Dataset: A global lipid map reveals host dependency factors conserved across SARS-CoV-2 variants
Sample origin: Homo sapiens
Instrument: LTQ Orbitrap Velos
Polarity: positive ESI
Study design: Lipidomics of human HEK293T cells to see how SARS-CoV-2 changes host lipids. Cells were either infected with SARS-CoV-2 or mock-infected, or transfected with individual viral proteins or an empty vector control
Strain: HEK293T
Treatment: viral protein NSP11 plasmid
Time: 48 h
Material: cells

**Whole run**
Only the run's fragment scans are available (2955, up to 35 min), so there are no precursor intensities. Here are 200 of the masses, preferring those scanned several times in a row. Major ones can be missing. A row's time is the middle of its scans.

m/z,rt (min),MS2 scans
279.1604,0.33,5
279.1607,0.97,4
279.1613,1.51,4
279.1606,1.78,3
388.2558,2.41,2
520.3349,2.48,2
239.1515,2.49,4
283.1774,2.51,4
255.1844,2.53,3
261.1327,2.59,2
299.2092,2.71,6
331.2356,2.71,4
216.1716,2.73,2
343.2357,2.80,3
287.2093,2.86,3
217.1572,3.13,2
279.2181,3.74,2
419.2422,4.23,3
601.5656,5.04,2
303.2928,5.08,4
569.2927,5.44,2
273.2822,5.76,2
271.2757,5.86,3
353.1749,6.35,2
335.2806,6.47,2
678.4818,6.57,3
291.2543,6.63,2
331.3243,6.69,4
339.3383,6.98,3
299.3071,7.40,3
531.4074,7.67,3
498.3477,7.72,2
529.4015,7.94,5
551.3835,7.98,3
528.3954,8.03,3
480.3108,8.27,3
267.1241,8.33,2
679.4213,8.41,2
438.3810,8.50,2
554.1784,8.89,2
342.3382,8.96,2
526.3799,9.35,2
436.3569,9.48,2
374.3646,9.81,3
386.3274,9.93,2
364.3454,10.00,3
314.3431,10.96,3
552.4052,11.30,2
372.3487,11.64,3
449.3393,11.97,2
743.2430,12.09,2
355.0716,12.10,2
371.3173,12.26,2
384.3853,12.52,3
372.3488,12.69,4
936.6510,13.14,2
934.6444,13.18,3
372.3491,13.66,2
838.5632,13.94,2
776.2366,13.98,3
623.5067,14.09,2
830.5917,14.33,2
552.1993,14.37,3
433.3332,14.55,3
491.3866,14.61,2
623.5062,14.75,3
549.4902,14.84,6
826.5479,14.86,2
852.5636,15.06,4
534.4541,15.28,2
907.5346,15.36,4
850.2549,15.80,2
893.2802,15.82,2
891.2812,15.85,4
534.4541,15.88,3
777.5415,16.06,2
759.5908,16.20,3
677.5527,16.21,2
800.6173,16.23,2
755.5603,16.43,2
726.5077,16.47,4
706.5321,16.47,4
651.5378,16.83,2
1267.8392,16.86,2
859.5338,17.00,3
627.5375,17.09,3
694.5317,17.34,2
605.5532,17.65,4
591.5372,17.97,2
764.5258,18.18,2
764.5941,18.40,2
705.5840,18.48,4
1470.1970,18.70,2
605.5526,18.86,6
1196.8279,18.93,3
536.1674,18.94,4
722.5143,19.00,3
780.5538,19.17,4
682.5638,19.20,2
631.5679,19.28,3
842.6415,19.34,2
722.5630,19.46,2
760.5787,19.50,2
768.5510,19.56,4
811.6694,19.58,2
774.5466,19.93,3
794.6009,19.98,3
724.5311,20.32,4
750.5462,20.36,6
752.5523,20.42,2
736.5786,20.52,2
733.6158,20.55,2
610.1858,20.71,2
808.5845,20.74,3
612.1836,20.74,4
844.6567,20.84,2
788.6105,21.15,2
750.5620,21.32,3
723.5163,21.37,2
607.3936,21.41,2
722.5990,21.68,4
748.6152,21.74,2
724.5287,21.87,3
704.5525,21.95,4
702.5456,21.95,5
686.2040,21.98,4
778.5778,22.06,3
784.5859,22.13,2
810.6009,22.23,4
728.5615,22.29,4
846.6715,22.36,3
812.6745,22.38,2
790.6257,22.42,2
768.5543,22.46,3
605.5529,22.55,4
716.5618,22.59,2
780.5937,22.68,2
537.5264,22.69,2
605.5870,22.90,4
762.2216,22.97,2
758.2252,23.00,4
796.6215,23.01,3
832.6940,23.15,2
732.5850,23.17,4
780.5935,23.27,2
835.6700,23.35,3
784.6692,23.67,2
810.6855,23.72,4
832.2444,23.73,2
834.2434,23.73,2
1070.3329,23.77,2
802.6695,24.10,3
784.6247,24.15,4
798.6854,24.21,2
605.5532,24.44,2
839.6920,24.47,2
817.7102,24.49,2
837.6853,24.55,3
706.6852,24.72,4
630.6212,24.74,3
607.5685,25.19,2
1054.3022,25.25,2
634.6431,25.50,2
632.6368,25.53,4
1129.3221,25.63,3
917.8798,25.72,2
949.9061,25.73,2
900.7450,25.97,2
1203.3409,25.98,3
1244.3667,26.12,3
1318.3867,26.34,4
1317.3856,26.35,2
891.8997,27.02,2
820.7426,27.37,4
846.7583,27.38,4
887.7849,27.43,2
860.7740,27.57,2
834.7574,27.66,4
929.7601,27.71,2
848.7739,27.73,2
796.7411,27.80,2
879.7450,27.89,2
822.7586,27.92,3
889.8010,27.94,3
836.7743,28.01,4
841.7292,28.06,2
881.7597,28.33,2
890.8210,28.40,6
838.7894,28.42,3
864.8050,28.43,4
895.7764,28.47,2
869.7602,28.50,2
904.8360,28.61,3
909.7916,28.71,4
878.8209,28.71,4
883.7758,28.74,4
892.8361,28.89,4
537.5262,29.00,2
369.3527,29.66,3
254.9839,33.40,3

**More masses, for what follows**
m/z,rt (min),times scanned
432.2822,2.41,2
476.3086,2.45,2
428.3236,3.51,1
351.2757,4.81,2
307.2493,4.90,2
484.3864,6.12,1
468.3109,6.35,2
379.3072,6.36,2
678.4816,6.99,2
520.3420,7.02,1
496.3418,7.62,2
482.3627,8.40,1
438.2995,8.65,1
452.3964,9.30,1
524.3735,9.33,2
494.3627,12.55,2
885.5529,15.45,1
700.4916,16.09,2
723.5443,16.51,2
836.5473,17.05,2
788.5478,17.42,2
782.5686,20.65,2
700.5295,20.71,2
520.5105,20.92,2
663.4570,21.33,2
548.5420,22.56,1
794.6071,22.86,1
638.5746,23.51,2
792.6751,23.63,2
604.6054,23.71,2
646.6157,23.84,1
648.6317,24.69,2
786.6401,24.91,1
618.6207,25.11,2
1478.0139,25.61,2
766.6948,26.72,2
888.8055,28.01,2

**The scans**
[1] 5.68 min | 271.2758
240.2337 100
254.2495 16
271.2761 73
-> Neutral losses: NH3 to 254.2495, CH5N to 240.2337. Peaks explained: 254.2495 C16H32NO+, 240.2337 C15H30NO+. [M+H]+ of C16H34N2O; a weak lead is N-[3-(methylamino)propyl]dodecanamide, CCCCCCCCCCCC(=O)NCCCNC or something close to it.

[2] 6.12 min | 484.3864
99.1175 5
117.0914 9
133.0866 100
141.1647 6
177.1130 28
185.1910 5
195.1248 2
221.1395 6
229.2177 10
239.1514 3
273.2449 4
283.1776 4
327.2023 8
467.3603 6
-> Fragments: 229.2177 C14H29O2+, 177.1130 C8H17O4+, 133.0866 C6H13O3+. [M+NH4]+ of C24H50O8; a weak lead is CCCCCCCCCCOCCOCCOCCOCCOCCOCCOCCO or something close to it.

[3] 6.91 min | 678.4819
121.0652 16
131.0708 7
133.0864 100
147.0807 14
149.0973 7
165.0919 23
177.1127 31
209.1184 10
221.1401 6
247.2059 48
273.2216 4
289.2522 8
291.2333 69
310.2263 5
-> Assigned ions: 291.2333 C19H31O2+, 247.2059 C17H27O+, 177.1127 C8H17O4+, 133.0864 C6H13O3+. [M+NH4]+ of C35H64O11; a weak lead is CCCCCCCCCc1ccc(OCCOCCOCCOCCOCCOCCOCCOCCOCCOCCO)cc1 or something close to it.
Ranked candidates for C35H64O11 [M+NH4]+: 0.34 CCCCCCCCCc1ccc(OCCOCCOCCOCCOCCOCCOCCOCCOCCOCCO)cc1; 0.06 CC(C)CC(C)CC(C)c1ccc(OCCOCCOCCOCCOCCOCCOCCOCCOCCOCCO)cc1; 0.06 CCC(C)CCC(CC)c1ccc(OCCOCCOCCOCCOCCOCCOCCOCCOCCOCCO)cc1; 0.04 CCCCCCC(C)(C)c1ccc(OCCOCCOCCOCCOCCOCCOCCOCCOCCOCCO)cc1; 0.03 CC(C)CCCCCCc1ccc(OCCOCCOCCOCCOCCOCCOCCOCCOCCOCCO)cc1; 0.47 none of these

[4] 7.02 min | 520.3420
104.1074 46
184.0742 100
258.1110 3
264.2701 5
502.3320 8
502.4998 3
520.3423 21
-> Assigned ions: 502.3320 C26H49NO6P+, 264.2701 C18H34N+, 184.0742 C5H15NO4P+, 104.1074 C5H14NO+. LPC 18:2, C26H50NO7P, [M+H]+; lysophosphatidylcholine by its class-specific fragments.

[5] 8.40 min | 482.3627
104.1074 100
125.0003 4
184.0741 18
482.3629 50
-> Peaks explained: 184.0741 C5H15NO4P+, 104.1074 C5H14NO+. Probably LPC O-16:0, C24H52NO6P, as [M+H]+.

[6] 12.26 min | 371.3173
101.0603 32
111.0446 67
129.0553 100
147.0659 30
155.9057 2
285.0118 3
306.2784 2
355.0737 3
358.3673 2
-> Fragments: 147.0659 C6H11O4+, 129.0553 C6H9O3+, 111.0446 C6H7O2+, 101.0603 C5H9O2+. Likely Di(2-ethylhexyl) adipate, CCCCC(CC)COC(=O)CCCCC(=O)OCC(CC)CCCC (C22H42O4, [M+H]+).
Ranked candidates for C22H42O4 [M+H]+: 0.76 Di(2-ethylhexyl) adipate, CCCCC(CC)COC(=O)CCCCC(=O)OCC(CC)CCCC; 0.07 Dioctyl adipate, CCCCCCCCOC(=O)CCCCC(=O)OCCCCCCCC; 0.17 none of these

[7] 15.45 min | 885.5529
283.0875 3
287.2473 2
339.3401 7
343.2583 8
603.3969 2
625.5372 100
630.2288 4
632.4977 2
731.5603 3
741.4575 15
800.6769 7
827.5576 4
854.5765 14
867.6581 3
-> Probably PI 38:5, C47H81O13P, as [M+H]+. This scan alone may not settle the call.

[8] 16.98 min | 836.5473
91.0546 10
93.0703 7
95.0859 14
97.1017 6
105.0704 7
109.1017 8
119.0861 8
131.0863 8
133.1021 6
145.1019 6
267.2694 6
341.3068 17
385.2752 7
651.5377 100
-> Level 3: PS 40:6 | C46H78NO10P | [M+H]+.

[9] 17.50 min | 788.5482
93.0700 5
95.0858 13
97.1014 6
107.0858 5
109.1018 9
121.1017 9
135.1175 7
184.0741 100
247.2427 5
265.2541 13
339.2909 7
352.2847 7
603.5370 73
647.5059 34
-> phosphatidylserine; PS 36:2; C42H78NO10P; [M+H]+.

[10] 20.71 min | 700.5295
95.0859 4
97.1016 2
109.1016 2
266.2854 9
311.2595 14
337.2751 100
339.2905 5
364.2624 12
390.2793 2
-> Assigned product ions: 364.2624 C18H39NO4P+, 337.2751 C21H37O3+, 311.2595 C19H35O3+, 266.2854 C18H36N+. C39H74NO7P, seen as [M+H]+: PE O-34:3. Only the total of carbons and double bonds is known.

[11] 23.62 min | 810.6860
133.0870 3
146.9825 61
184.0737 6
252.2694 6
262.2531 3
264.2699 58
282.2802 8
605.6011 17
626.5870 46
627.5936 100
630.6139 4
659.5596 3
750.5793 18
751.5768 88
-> Assigned ions: 627.5936 C39H79O5+, 282.2802 C18H36NO+, 264.2699 C18H34N+. HexCer 18:1;O2/24:1, C48H91NO8, [M+H]+; hexosylceramide by its class-specific fragments.

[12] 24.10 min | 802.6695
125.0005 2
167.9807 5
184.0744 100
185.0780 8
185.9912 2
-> Level 3: PC O-38:1 | C46H92NO7P | [M+H]+.

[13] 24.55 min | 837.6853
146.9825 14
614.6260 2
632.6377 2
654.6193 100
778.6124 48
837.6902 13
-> Neutral losses: C3H9N to 778.6124. Assigned product ions: 778.6124 C44H86NNaO6P+, 146.9825 C2H5NaO4P+. Probably SM 42:1;O2, C47H95N2O6P, as [M+Na]+.

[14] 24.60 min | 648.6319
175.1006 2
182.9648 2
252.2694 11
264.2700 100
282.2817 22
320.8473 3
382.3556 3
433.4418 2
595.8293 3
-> Assigned ions: 282.2817 C18H36NO+, 264.2700 C18H34N+. Level 3: Cer 18:1;O2/24:1 | C42H81NO3 | [M+H]+.

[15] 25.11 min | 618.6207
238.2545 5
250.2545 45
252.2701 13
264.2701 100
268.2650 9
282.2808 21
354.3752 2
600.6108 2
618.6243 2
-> Lipid: Cer 41:1;O2 (C41H81NO3, [M+H-H2O]+). Only the total of carbons and double bonds is known.

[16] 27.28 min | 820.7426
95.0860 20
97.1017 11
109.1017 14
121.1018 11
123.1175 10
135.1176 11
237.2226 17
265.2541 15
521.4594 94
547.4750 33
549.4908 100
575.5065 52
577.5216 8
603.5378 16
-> Fragment formulas: 575.5065 C37H67O4+, 549.4908 C35H65O4+, 547.4750 C35H63O4+, 521.4594 C33H61O4+. [M+NH4]+ of TG 48:2, C51H94O6 (rule-based lipid annotation).

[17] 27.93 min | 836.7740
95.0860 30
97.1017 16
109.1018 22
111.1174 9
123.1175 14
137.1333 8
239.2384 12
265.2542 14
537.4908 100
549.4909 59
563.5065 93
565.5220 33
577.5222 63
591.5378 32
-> Assigned ions: 577.5222 C37H69O4+, 563.5065 C36H67O4+, 537.4908 C34H65O4+. Lipid: TG 49:1 (C52H98O6, [M+NH4]+).

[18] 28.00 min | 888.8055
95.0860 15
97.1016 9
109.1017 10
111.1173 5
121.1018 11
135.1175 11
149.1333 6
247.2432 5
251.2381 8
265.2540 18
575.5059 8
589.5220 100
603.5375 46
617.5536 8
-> Fragments: 603.5375 C39H71O4+, 589.5220 C38H69O4+, 265.2540 C18H33O+, 95.0860 C7H11+. [M+NH4]+ of TG 53:3, C56H102O6 (rule-based lipid annotation).

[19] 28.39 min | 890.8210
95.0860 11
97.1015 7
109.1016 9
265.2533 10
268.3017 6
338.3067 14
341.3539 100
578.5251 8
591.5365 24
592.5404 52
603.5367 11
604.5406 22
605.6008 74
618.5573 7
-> Assigned ions: 591.5365 C38H71O4+, 338.3067 C21H40NO2+. triacylglycerol; TG 53:2; C56H104O6; [M+NH4]+. Only the total of carbons and double bonds is known.

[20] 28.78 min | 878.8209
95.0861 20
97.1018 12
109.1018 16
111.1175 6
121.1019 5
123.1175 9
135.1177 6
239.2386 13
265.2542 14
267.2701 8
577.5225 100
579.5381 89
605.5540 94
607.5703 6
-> [M+NH4]+ of TG 52:1, C55H104O6 (rule-based lipid annotation).

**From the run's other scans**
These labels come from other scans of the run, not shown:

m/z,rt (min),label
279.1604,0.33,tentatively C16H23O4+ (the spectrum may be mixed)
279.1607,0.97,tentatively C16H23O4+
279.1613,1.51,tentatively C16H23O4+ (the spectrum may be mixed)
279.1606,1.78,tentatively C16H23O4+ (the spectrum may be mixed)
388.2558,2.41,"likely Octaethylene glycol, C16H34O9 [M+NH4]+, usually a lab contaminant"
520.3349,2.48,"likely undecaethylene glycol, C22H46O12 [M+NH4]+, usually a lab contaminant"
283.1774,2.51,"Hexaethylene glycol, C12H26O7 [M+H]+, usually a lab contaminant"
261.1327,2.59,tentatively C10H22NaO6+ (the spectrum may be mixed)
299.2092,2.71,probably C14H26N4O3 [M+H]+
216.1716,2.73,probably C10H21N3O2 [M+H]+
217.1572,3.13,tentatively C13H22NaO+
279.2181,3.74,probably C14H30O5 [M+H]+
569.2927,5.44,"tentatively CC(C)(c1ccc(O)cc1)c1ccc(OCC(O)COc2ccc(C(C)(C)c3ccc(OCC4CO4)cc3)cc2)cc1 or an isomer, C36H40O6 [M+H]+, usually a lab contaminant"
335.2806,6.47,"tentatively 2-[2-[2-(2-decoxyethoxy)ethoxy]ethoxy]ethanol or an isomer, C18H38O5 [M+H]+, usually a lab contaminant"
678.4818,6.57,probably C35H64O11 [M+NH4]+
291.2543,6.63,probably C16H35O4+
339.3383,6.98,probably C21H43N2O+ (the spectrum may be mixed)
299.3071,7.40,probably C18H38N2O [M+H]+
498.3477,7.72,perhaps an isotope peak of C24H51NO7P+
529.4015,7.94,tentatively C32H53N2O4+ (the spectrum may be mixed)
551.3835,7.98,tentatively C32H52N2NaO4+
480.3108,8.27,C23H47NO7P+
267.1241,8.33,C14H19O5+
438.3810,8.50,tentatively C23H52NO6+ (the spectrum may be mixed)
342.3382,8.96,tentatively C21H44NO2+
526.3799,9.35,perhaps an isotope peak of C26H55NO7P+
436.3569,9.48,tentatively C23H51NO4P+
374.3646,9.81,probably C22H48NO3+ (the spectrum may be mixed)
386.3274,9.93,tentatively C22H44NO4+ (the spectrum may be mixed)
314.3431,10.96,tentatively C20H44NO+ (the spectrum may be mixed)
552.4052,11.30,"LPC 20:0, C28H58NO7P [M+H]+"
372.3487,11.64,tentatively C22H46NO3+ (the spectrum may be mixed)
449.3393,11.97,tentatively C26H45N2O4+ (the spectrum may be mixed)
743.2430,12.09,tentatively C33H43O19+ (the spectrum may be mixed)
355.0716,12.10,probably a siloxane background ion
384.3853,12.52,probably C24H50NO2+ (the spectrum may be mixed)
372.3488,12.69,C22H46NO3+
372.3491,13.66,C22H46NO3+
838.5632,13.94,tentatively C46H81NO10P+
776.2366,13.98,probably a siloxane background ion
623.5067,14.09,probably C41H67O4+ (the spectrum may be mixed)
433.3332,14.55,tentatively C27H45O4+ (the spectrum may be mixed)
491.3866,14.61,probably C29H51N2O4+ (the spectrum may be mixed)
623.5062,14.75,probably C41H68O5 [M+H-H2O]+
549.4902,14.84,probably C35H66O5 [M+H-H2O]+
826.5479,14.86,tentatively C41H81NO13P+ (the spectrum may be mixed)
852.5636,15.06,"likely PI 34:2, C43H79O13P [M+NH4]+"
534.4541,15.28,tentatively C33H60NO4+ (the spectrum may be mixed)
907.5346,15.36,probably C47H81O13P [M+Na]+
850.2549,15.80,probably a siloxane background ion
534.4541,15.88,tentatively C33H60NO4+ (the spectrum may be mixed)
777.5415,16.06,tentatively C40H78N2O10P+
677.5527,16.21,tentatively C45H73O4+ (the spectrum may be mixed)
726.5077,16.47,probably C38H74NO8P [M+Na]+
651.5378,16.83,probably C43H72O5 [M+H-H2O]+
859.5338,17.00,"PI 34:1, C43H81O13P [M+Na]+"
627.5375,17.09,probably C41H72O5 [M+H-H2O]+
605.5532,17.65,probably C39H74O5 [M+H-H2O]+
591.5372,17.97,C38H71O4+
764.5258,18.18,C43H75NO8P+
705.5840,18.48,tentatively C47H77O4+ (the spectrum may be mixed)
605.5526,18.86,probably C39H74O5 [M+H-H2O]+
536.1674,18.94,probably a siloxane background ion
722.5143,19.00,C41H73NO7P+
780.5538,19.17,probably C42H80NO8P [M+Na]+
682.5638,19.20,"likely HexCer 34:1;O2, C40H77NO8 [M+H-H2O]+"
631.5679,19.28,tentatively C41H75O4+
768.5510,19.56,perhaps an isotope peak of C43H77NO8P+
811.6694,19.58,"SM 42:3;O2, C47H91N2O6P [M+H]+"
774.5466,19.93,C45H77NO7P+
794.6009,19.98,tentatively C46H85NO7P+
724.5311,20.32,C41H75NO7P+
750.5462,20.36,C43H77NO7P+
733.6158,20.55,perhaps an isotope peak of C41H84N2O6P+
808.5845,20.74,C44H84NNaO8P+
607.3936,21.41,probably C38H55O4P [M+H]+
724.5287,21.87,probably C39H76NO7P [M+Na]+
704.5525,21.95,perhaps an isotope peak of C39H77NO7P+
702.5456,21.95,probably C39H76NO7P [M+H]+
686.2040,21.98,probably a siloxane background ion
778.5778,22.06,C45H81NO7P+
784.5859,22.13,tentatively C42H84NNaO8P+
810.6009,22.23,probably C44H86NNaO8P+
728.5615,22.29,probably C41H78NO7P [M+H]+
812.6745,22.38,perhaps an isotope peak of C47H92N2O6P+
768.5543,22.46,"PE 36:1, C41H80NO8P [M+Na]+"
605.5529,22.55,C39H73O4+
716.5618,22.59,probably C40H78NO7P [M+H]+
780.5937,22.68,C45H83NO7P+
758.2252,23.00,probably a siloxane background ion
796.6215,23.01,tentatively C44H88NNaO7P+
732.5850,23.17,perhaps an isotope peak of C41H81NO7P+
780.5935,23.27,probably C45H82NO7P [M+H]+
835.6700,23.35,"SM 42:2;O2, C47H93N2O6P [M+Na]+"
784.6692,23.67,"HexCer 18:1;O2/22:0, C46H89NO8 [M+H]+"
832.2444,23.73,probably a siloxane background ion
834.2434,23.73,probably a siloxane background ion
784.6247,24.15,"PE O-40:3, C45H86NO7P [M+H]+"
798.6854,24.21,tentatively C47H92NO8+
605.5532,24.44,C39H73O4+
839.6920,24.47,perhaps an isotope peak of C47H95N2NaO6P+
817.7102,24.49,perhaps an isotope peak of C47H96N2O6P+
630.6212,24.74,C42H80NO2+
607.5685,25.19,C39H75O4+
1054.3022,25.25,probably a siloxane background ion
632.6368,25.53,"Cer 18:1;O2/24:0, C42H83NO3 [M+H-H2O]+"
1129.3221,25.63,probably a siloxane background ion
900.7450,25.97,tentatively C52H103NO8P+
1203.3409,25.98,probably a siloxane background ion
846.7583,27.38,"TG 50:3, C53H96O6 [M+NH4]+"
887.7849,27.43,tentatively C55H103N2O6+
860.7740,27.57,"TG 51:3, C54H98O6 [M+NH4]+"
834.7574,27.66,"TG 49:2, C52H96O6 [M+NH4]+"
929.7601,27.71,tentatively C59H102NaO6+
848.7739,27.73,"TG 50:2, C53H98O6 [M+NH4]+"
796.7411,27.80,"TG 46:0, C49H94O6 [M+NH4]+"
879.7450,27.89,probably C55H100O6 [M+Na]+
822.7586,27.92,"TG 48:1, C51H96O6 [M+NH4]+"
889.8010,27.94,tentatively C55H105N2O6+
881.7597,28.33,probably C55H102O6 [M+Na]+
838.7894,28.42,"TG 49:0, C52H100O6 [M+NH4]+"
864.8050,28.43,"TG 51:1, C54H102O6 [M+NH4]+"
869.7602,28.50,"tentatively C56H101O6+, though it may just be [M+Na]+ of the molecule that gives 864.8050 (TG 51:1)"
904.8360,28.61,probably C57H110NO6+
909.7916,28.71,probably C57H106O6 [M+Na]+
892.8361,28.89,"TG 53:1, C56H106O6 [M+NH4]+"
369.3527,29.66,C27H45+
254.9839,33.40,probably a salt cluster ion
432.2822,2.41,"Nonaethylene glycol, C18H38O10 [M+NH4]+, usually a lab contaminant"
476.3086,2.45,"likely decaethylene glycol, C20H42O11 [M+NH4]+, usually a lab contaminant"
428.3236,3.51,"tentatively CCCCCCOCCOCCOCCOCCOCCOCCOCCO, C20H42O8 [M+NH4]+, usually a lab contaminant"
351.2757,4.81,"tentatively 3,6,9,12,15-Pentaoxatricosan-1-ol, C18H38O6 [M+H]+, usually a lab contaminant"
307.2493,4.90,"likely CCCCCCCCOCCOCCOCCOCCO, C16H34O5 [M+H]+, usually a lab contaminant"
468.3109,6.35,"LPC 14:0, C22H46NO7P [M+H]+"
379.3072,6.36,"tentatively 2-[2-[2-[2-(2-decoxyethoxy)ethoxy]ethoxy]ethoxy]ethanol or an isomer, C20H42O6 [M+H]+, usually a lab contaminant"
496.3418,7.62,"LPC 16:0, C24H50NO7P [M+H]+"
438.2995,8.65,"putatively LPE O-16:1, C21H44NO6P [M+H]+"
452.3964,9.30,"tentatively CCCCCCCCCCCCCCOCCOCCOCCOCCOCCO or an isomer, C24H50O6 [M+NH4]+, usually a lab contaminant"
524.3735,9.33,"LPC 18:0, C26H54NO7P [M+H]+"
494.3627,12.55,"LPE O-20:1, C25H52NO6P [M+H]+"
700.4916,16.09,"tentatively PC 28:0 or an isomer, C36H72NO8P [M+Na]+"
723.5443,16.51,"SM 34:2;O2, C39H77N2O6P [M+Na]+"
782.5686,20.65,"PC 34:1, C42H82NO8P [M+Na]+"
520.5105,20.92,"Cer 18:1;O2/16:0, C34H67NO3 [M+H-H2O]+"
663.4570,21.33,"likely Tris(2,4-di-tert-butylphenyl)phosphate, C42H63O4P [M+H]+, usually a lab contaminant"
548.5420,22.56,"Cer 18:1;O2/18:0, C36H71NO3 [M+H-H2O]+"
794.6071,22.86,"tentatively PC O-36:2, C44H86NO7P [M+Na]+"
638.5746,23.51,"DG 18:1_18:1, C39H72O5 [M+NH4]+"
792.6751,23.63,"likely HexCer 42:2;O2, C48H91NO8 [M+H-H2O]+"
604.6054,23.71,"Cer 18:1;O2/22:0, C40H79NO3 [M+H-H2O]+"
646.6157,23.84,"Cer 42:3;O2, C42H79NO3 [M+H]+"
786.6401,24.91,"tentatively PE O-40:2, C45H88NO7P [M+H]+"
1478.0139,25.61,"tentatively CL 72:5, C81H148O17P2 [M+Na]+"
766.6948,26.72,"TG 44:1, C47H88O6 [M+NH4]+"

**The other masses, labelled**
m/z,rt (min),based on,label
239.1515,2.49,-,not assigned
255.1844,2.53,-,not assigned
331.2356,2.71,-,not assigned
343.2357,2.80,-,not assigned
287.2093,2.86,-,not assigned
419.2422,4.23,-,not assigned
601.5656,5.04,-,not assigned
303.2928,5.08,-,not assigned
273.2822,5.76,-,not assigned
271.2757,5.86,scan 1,"tentatively N-[3-(methylamino)propyl]dodecanamide or an isomer, C16H34N2O [M+H]+, usually a lab contaminant"
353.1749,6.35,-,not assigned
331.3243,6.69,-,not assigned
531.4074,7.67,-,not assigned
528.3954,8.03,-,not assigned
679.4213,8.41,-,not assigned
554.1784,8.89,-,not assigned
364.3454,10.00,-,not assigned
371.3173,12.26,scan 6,"likely Di(2-ethylhexyl) adipate, C22H42O4 [M+H]+, usually a lab contaminant"
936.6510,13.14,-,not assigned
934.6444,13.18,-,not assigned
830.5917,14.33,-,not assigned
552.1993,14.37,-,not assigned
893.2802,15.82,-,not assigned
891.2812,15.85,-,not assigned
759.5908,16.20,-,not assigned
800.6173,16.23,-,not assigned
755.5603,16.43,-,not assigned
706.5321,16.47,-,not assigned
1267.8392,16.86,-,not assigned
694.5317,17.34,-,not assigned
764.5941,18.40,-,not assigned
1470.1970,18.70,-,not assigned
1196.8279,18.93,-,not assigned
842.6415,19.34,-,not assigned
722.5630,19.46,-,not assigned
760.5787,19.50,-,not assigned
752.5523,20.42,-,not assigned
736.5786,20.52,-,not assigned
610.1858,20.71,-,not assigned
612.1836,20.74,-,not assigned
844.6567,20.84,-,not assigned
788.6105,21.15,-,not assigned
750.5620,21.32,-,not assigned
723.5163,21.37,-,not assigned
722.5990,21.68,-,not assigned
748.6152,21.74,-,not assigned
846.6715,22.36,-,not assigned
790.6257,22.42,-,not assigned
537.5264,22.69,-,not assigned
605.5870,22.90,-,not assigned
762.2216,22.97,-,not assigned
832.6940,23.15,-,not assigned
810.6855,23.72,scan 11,"HexCer 18:1;O2/24:1, C48H91NO8 [M+H]+"
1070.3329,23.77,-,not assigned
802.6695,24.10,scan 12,"PC O-38:1, C46H92NO7P [M+H]+"
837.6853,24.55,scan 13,"likely SM 42:1;O2, C47H95N2O6P [M+Na]+"
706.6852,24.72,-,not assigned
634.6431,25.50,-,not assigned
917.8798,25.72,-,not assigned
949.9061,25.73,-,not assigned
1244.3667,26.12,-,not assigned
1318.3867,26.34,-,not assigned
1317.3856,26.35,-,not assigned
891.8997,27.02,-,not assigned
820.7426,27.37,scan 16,"TG 48:2, C51H94O6 [M+NH4]+"
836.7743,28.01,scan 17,"TG 49:1, C52H98O6 [M+NH4]+"
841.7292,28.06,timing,probably [M+Na]+ of the molecule that gives 836.7743 (TG 49:1)
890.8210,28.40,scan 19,"TG 53:2, C56H104O6 [M+NH4]+"
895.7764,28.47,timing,probably [M+Na]+ of the molecule that gives 890.8210 (TG 53:2)
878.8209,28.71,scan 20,"TG 52:1, C55H104O6 [M+NH4]+"
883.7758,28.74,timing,probably [M+Na]+ of the molecule that gives 878.8209 (TG 52:1)
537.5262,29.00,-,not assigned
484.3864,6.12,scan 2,"tentatively CCCCCCCCCCOCCOCCOCCOCCOCCOCCOCCO or an isomer, C24H50O8 [M+NH4]+, usually a lab contaminant"
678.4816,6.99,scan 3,"tentatively CCCCCCCCCc1ccc(OCCOCCOCCOCCOCCOCCOCCOCCOCCOCCO)cc1 or an isomer, C35H64O11 [M+NH4]+, usually a lab contaminant"
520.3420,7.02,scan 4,"LPC 18:2, C26H50NO7P [M+H]+"
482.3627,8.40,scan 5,"likely LPC O-16:0, C24H52NO6P [M+H]+"
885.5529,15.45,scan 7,"likely PI 38:5, C47H81O13P [M+H]+"
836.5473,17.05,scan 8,"PS 40:6, C46H78NO10P [M+H]+"
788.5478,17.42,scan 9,"PS 36:2, C42H78NO10P [M+H]+"
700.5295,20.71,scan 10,"putatively PE O-34:3, C39H74NO7P [M+H]+"
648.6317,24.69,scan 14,"Cer 18:1;O2/24:1, C42H81NO3 [M+H]+"
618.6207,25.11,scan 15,"Cer 41:1;O2, C41H81NO3 [M+H-H2O]+"
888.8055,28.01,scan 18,"TG 53:3, C56H102O6 [M+NH4]+"

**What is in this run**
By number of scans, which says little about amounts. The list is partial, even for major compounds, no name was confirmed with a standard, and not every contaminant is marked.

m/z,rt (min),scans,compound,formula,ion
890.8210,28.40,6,TG 53:2,C56H104O6,[M+NH4]+
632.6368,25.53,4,Cer 18:1;O2/24:0,C42H83NO3,[M+H-H2O]+
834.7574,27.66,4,TG 49:2,C52H96O6,[M+NH4]+
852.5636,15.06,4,likely PI 34:2,C43H79O13P,[M+NH4]+
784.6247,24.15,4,PE O-40:3,C45H86NO7P,[M+H]+
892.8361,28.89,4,TG 53:1,C56H106O6,[M+NH4]+
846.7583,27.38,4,TG 50:3,C53H96O6,[M+NH4]+
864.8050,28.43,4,TG 51:1,C54H102O6,[M+NH4]+
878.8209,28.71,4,TG 52:1,C55H104O6,[M+NH4]+
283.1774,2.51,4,"Hexaethylene glycol, usually a lab contaminant",C12H26O7,[M+H]+
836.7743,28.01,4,TG 49:1,C52H98O6,[M+NH4]+
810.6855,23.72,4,HexCer 18:1;O2/24:1,C48H91NO8,[M+H]+
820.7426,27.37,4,TG 48:2,C51H94O6,[M+NH4]+
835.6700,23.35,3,SM 42:2;O2,C47H93N2O6P,[M+Na]+
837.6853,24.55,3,likely SM 42:1;O2,C47H95N2O6P,[M+Na]+
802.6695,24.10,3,PC O-38:1,C46H92NO7P,[M+H]+
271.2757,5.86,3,"tentatively N-[3-(methylamino)propyl]dodecanamide or an isomer, usually a lab contaminant",C16H34N2O,[M+H]+
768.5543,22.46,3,PE 36:1,C41H80NO8P,[M+Na]+
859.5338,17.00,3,PI 34:1,C43H81O13P,[M+Na]+
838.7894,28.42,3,TG 49:0,C52H100O6,[M+NH4]+
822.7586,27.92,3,TG 48:1,C51H96O6,[M+NH4]+
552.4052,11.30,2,LPC 20:0,C28H58NO7P,[M+H]+
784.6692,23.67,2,HexCer 18:1;O2/22:0,C46H89NO8,[M+H]+
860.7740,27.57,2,TG 51:3,C54H98O6,[M+NH4]+
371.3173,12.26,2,"likely Di(2-ethylhexyl) adipate, usually a lab contaminant",C22H42O4,[M+H]+
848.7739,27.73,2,TG 50:2,C53H98O6,[M+NH4]+
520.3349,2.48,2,"likely undecaethylene glycol, usually a lab contaminant",C22H46O12,[M+NH4]+
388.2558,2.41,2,"likely Octaethylene glycol, usually a lab contaminant",C16H34O9,[M+NH4]+
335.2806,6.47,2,"tentatively 2-[2-[2-(2-decoxyethoxy)ethoxy]ethoxy]ethanol or an isomer, usually a lab contaminant",C18H38O5,[M+H]+
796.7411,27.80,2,TG 46:0,C49H94O6,[M+NH4]+
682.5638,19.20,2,likely HexCer 34:1;O2,C40H77NO8,[M+H-H2O]+
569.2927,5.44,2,"tentatively CC(C)(c1ccc(O)cc1)c1ccc(OCC(O)COc2ccc(C(C)(C)c3ccc(OCC4CO4)cc3)cc2)cc1 or an isomer, usually a lab contaminant",C36H40O6,[M+H]+
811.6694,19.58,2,SM 42:3;O2,C47H91N2O6P,[M+H]+
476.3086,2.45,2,"likely decaethylene glycol, usually a lab contaminant",C20H42O11,[M+NH4]+
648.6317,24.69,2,Cer 18:1;O2/24:1,C42H81NO3,[M+H]+
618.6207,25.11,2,Cer 41:1;O2,C41H81NO3,[M+H-H2O]+
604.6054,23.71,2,Cer 18:1;O2/22:0,C40H79NO3,[M+H-H2O]+
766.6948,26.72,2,TG 44:1,C47H88O6,[M+NH4]+
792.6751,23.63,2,likely HexCer 42:2;O2,C48H91NO8,[M+H-H2O]+
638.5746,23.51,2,DG 18:1_18:1,C39H72O5,[M+NH4]+
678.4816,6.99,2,"tentatively CCCCCCCCCc1ccc(OCCOCCOCCOCCOCCOCCOCCOCCOCCOCCO)cc1 or an isomer, usually a lab contaminant",C35H64O11,[M+NH4]+
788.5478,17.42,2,PS 36:2,C42H78NO10P,[M+H]+
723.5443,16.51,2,SM 34:2;O2,C39H77N2O6P,[M+Na]+
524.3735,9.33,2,LPC 18:0,C26H54NO7P,[M+H]+
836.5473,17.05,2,PS 40:6,C46H78NO10P,[M+H]+
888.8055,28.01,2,TG 53:3,C56H102O6,[M+NH4]+
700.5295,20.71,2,putatively PE O-34:3,C39H74NO7P,[M+H]+
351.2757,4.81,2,"tentatively 3,6,9,12,15-Pentaoxatricosan-1-ol, usually a lab contaminant",C18H38O6,[M+H]+
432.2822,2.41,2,"Nonaethylene glycol, usually a lab contaminant",C18H38O10,[M+NH4]+
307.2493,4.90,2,"likely CCCCCCCCOCCOCCOCCOCCO, usually a lab contaminant",C16H34O5,[M+H]+
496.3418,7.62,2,LPC 16:0,C24H50NO7P,[M+H]+
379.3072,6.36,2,"tentatively 2-[2-[2-[2-(2-decoxyethoxy)ethoxy]ethoxy]ethoxy]ethanol or an isomer, usually a lab contaminant",C20H42O6,[M+H]+
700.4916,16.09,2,tentatively PC 28:0 or an isomer,C36H72NO8P,[M+Na]+
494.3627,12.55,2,LPE O-20:1,C25H52NO6P,[M+H]+
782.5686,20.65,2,PC 34:1,C42H82NO8P,[M+Na]+
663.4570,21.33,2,"likely Tris(2,4-di-tert-butylphenyl)phosphate, usually a lab contaminant",C42H63O4P,[M+H]+
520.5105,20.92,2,Cer 18:1;O2/16:0,C34H67NO3,[M+H-H2O]+
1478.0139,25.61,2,tentatively CL 72:5,C81H148O17P2,[M+Na]+
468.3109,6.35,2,LPC 14:0,C22H46NO7P,[M+H]+
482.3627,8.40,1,likely LPC O-16:0,C24H52NO6P,[M+H]+
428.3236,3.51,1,"tentatively CCCCCCOCCOCCOCCOCCOCCOCCOCCO, usually a lab contaminant",C20H42O8,[M+NH4]+
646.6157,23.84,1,Cer 42:3;O2,C42H79NO3,[M+H]+
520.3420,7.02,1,LPC 18:2,C26H50NO7P,[M+H]+
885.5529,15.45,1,likely PI 38:5,C47H81O13P,[M+H]+
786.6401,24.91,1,tentatively PE O-40:2,C45H88NO7P,[M+H]+
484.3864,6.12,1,"tentatively CCCCCCCCCCOCCOCCOCCOCCOCCOCCOCCO or an isomer, usually a lab contaminant",C24H50O8,[M+NH4]+
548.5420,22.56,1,Cer 18:1;O2/18:0,C36H71NO3,[M+H-H2O]+
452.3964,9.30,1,"tentatively CCCCCCCCCCCCCCOCCOCCOCCOCCOCCO or an isomer, usually a lab contaminant",C24H50O6,[M+NH4]+
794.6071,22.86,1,tentatively PC O-36:2,C44H86NO7P,[M+Na]+
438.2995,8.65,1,putatively LPE O-16:1,C21H44NO6P,[M+H]+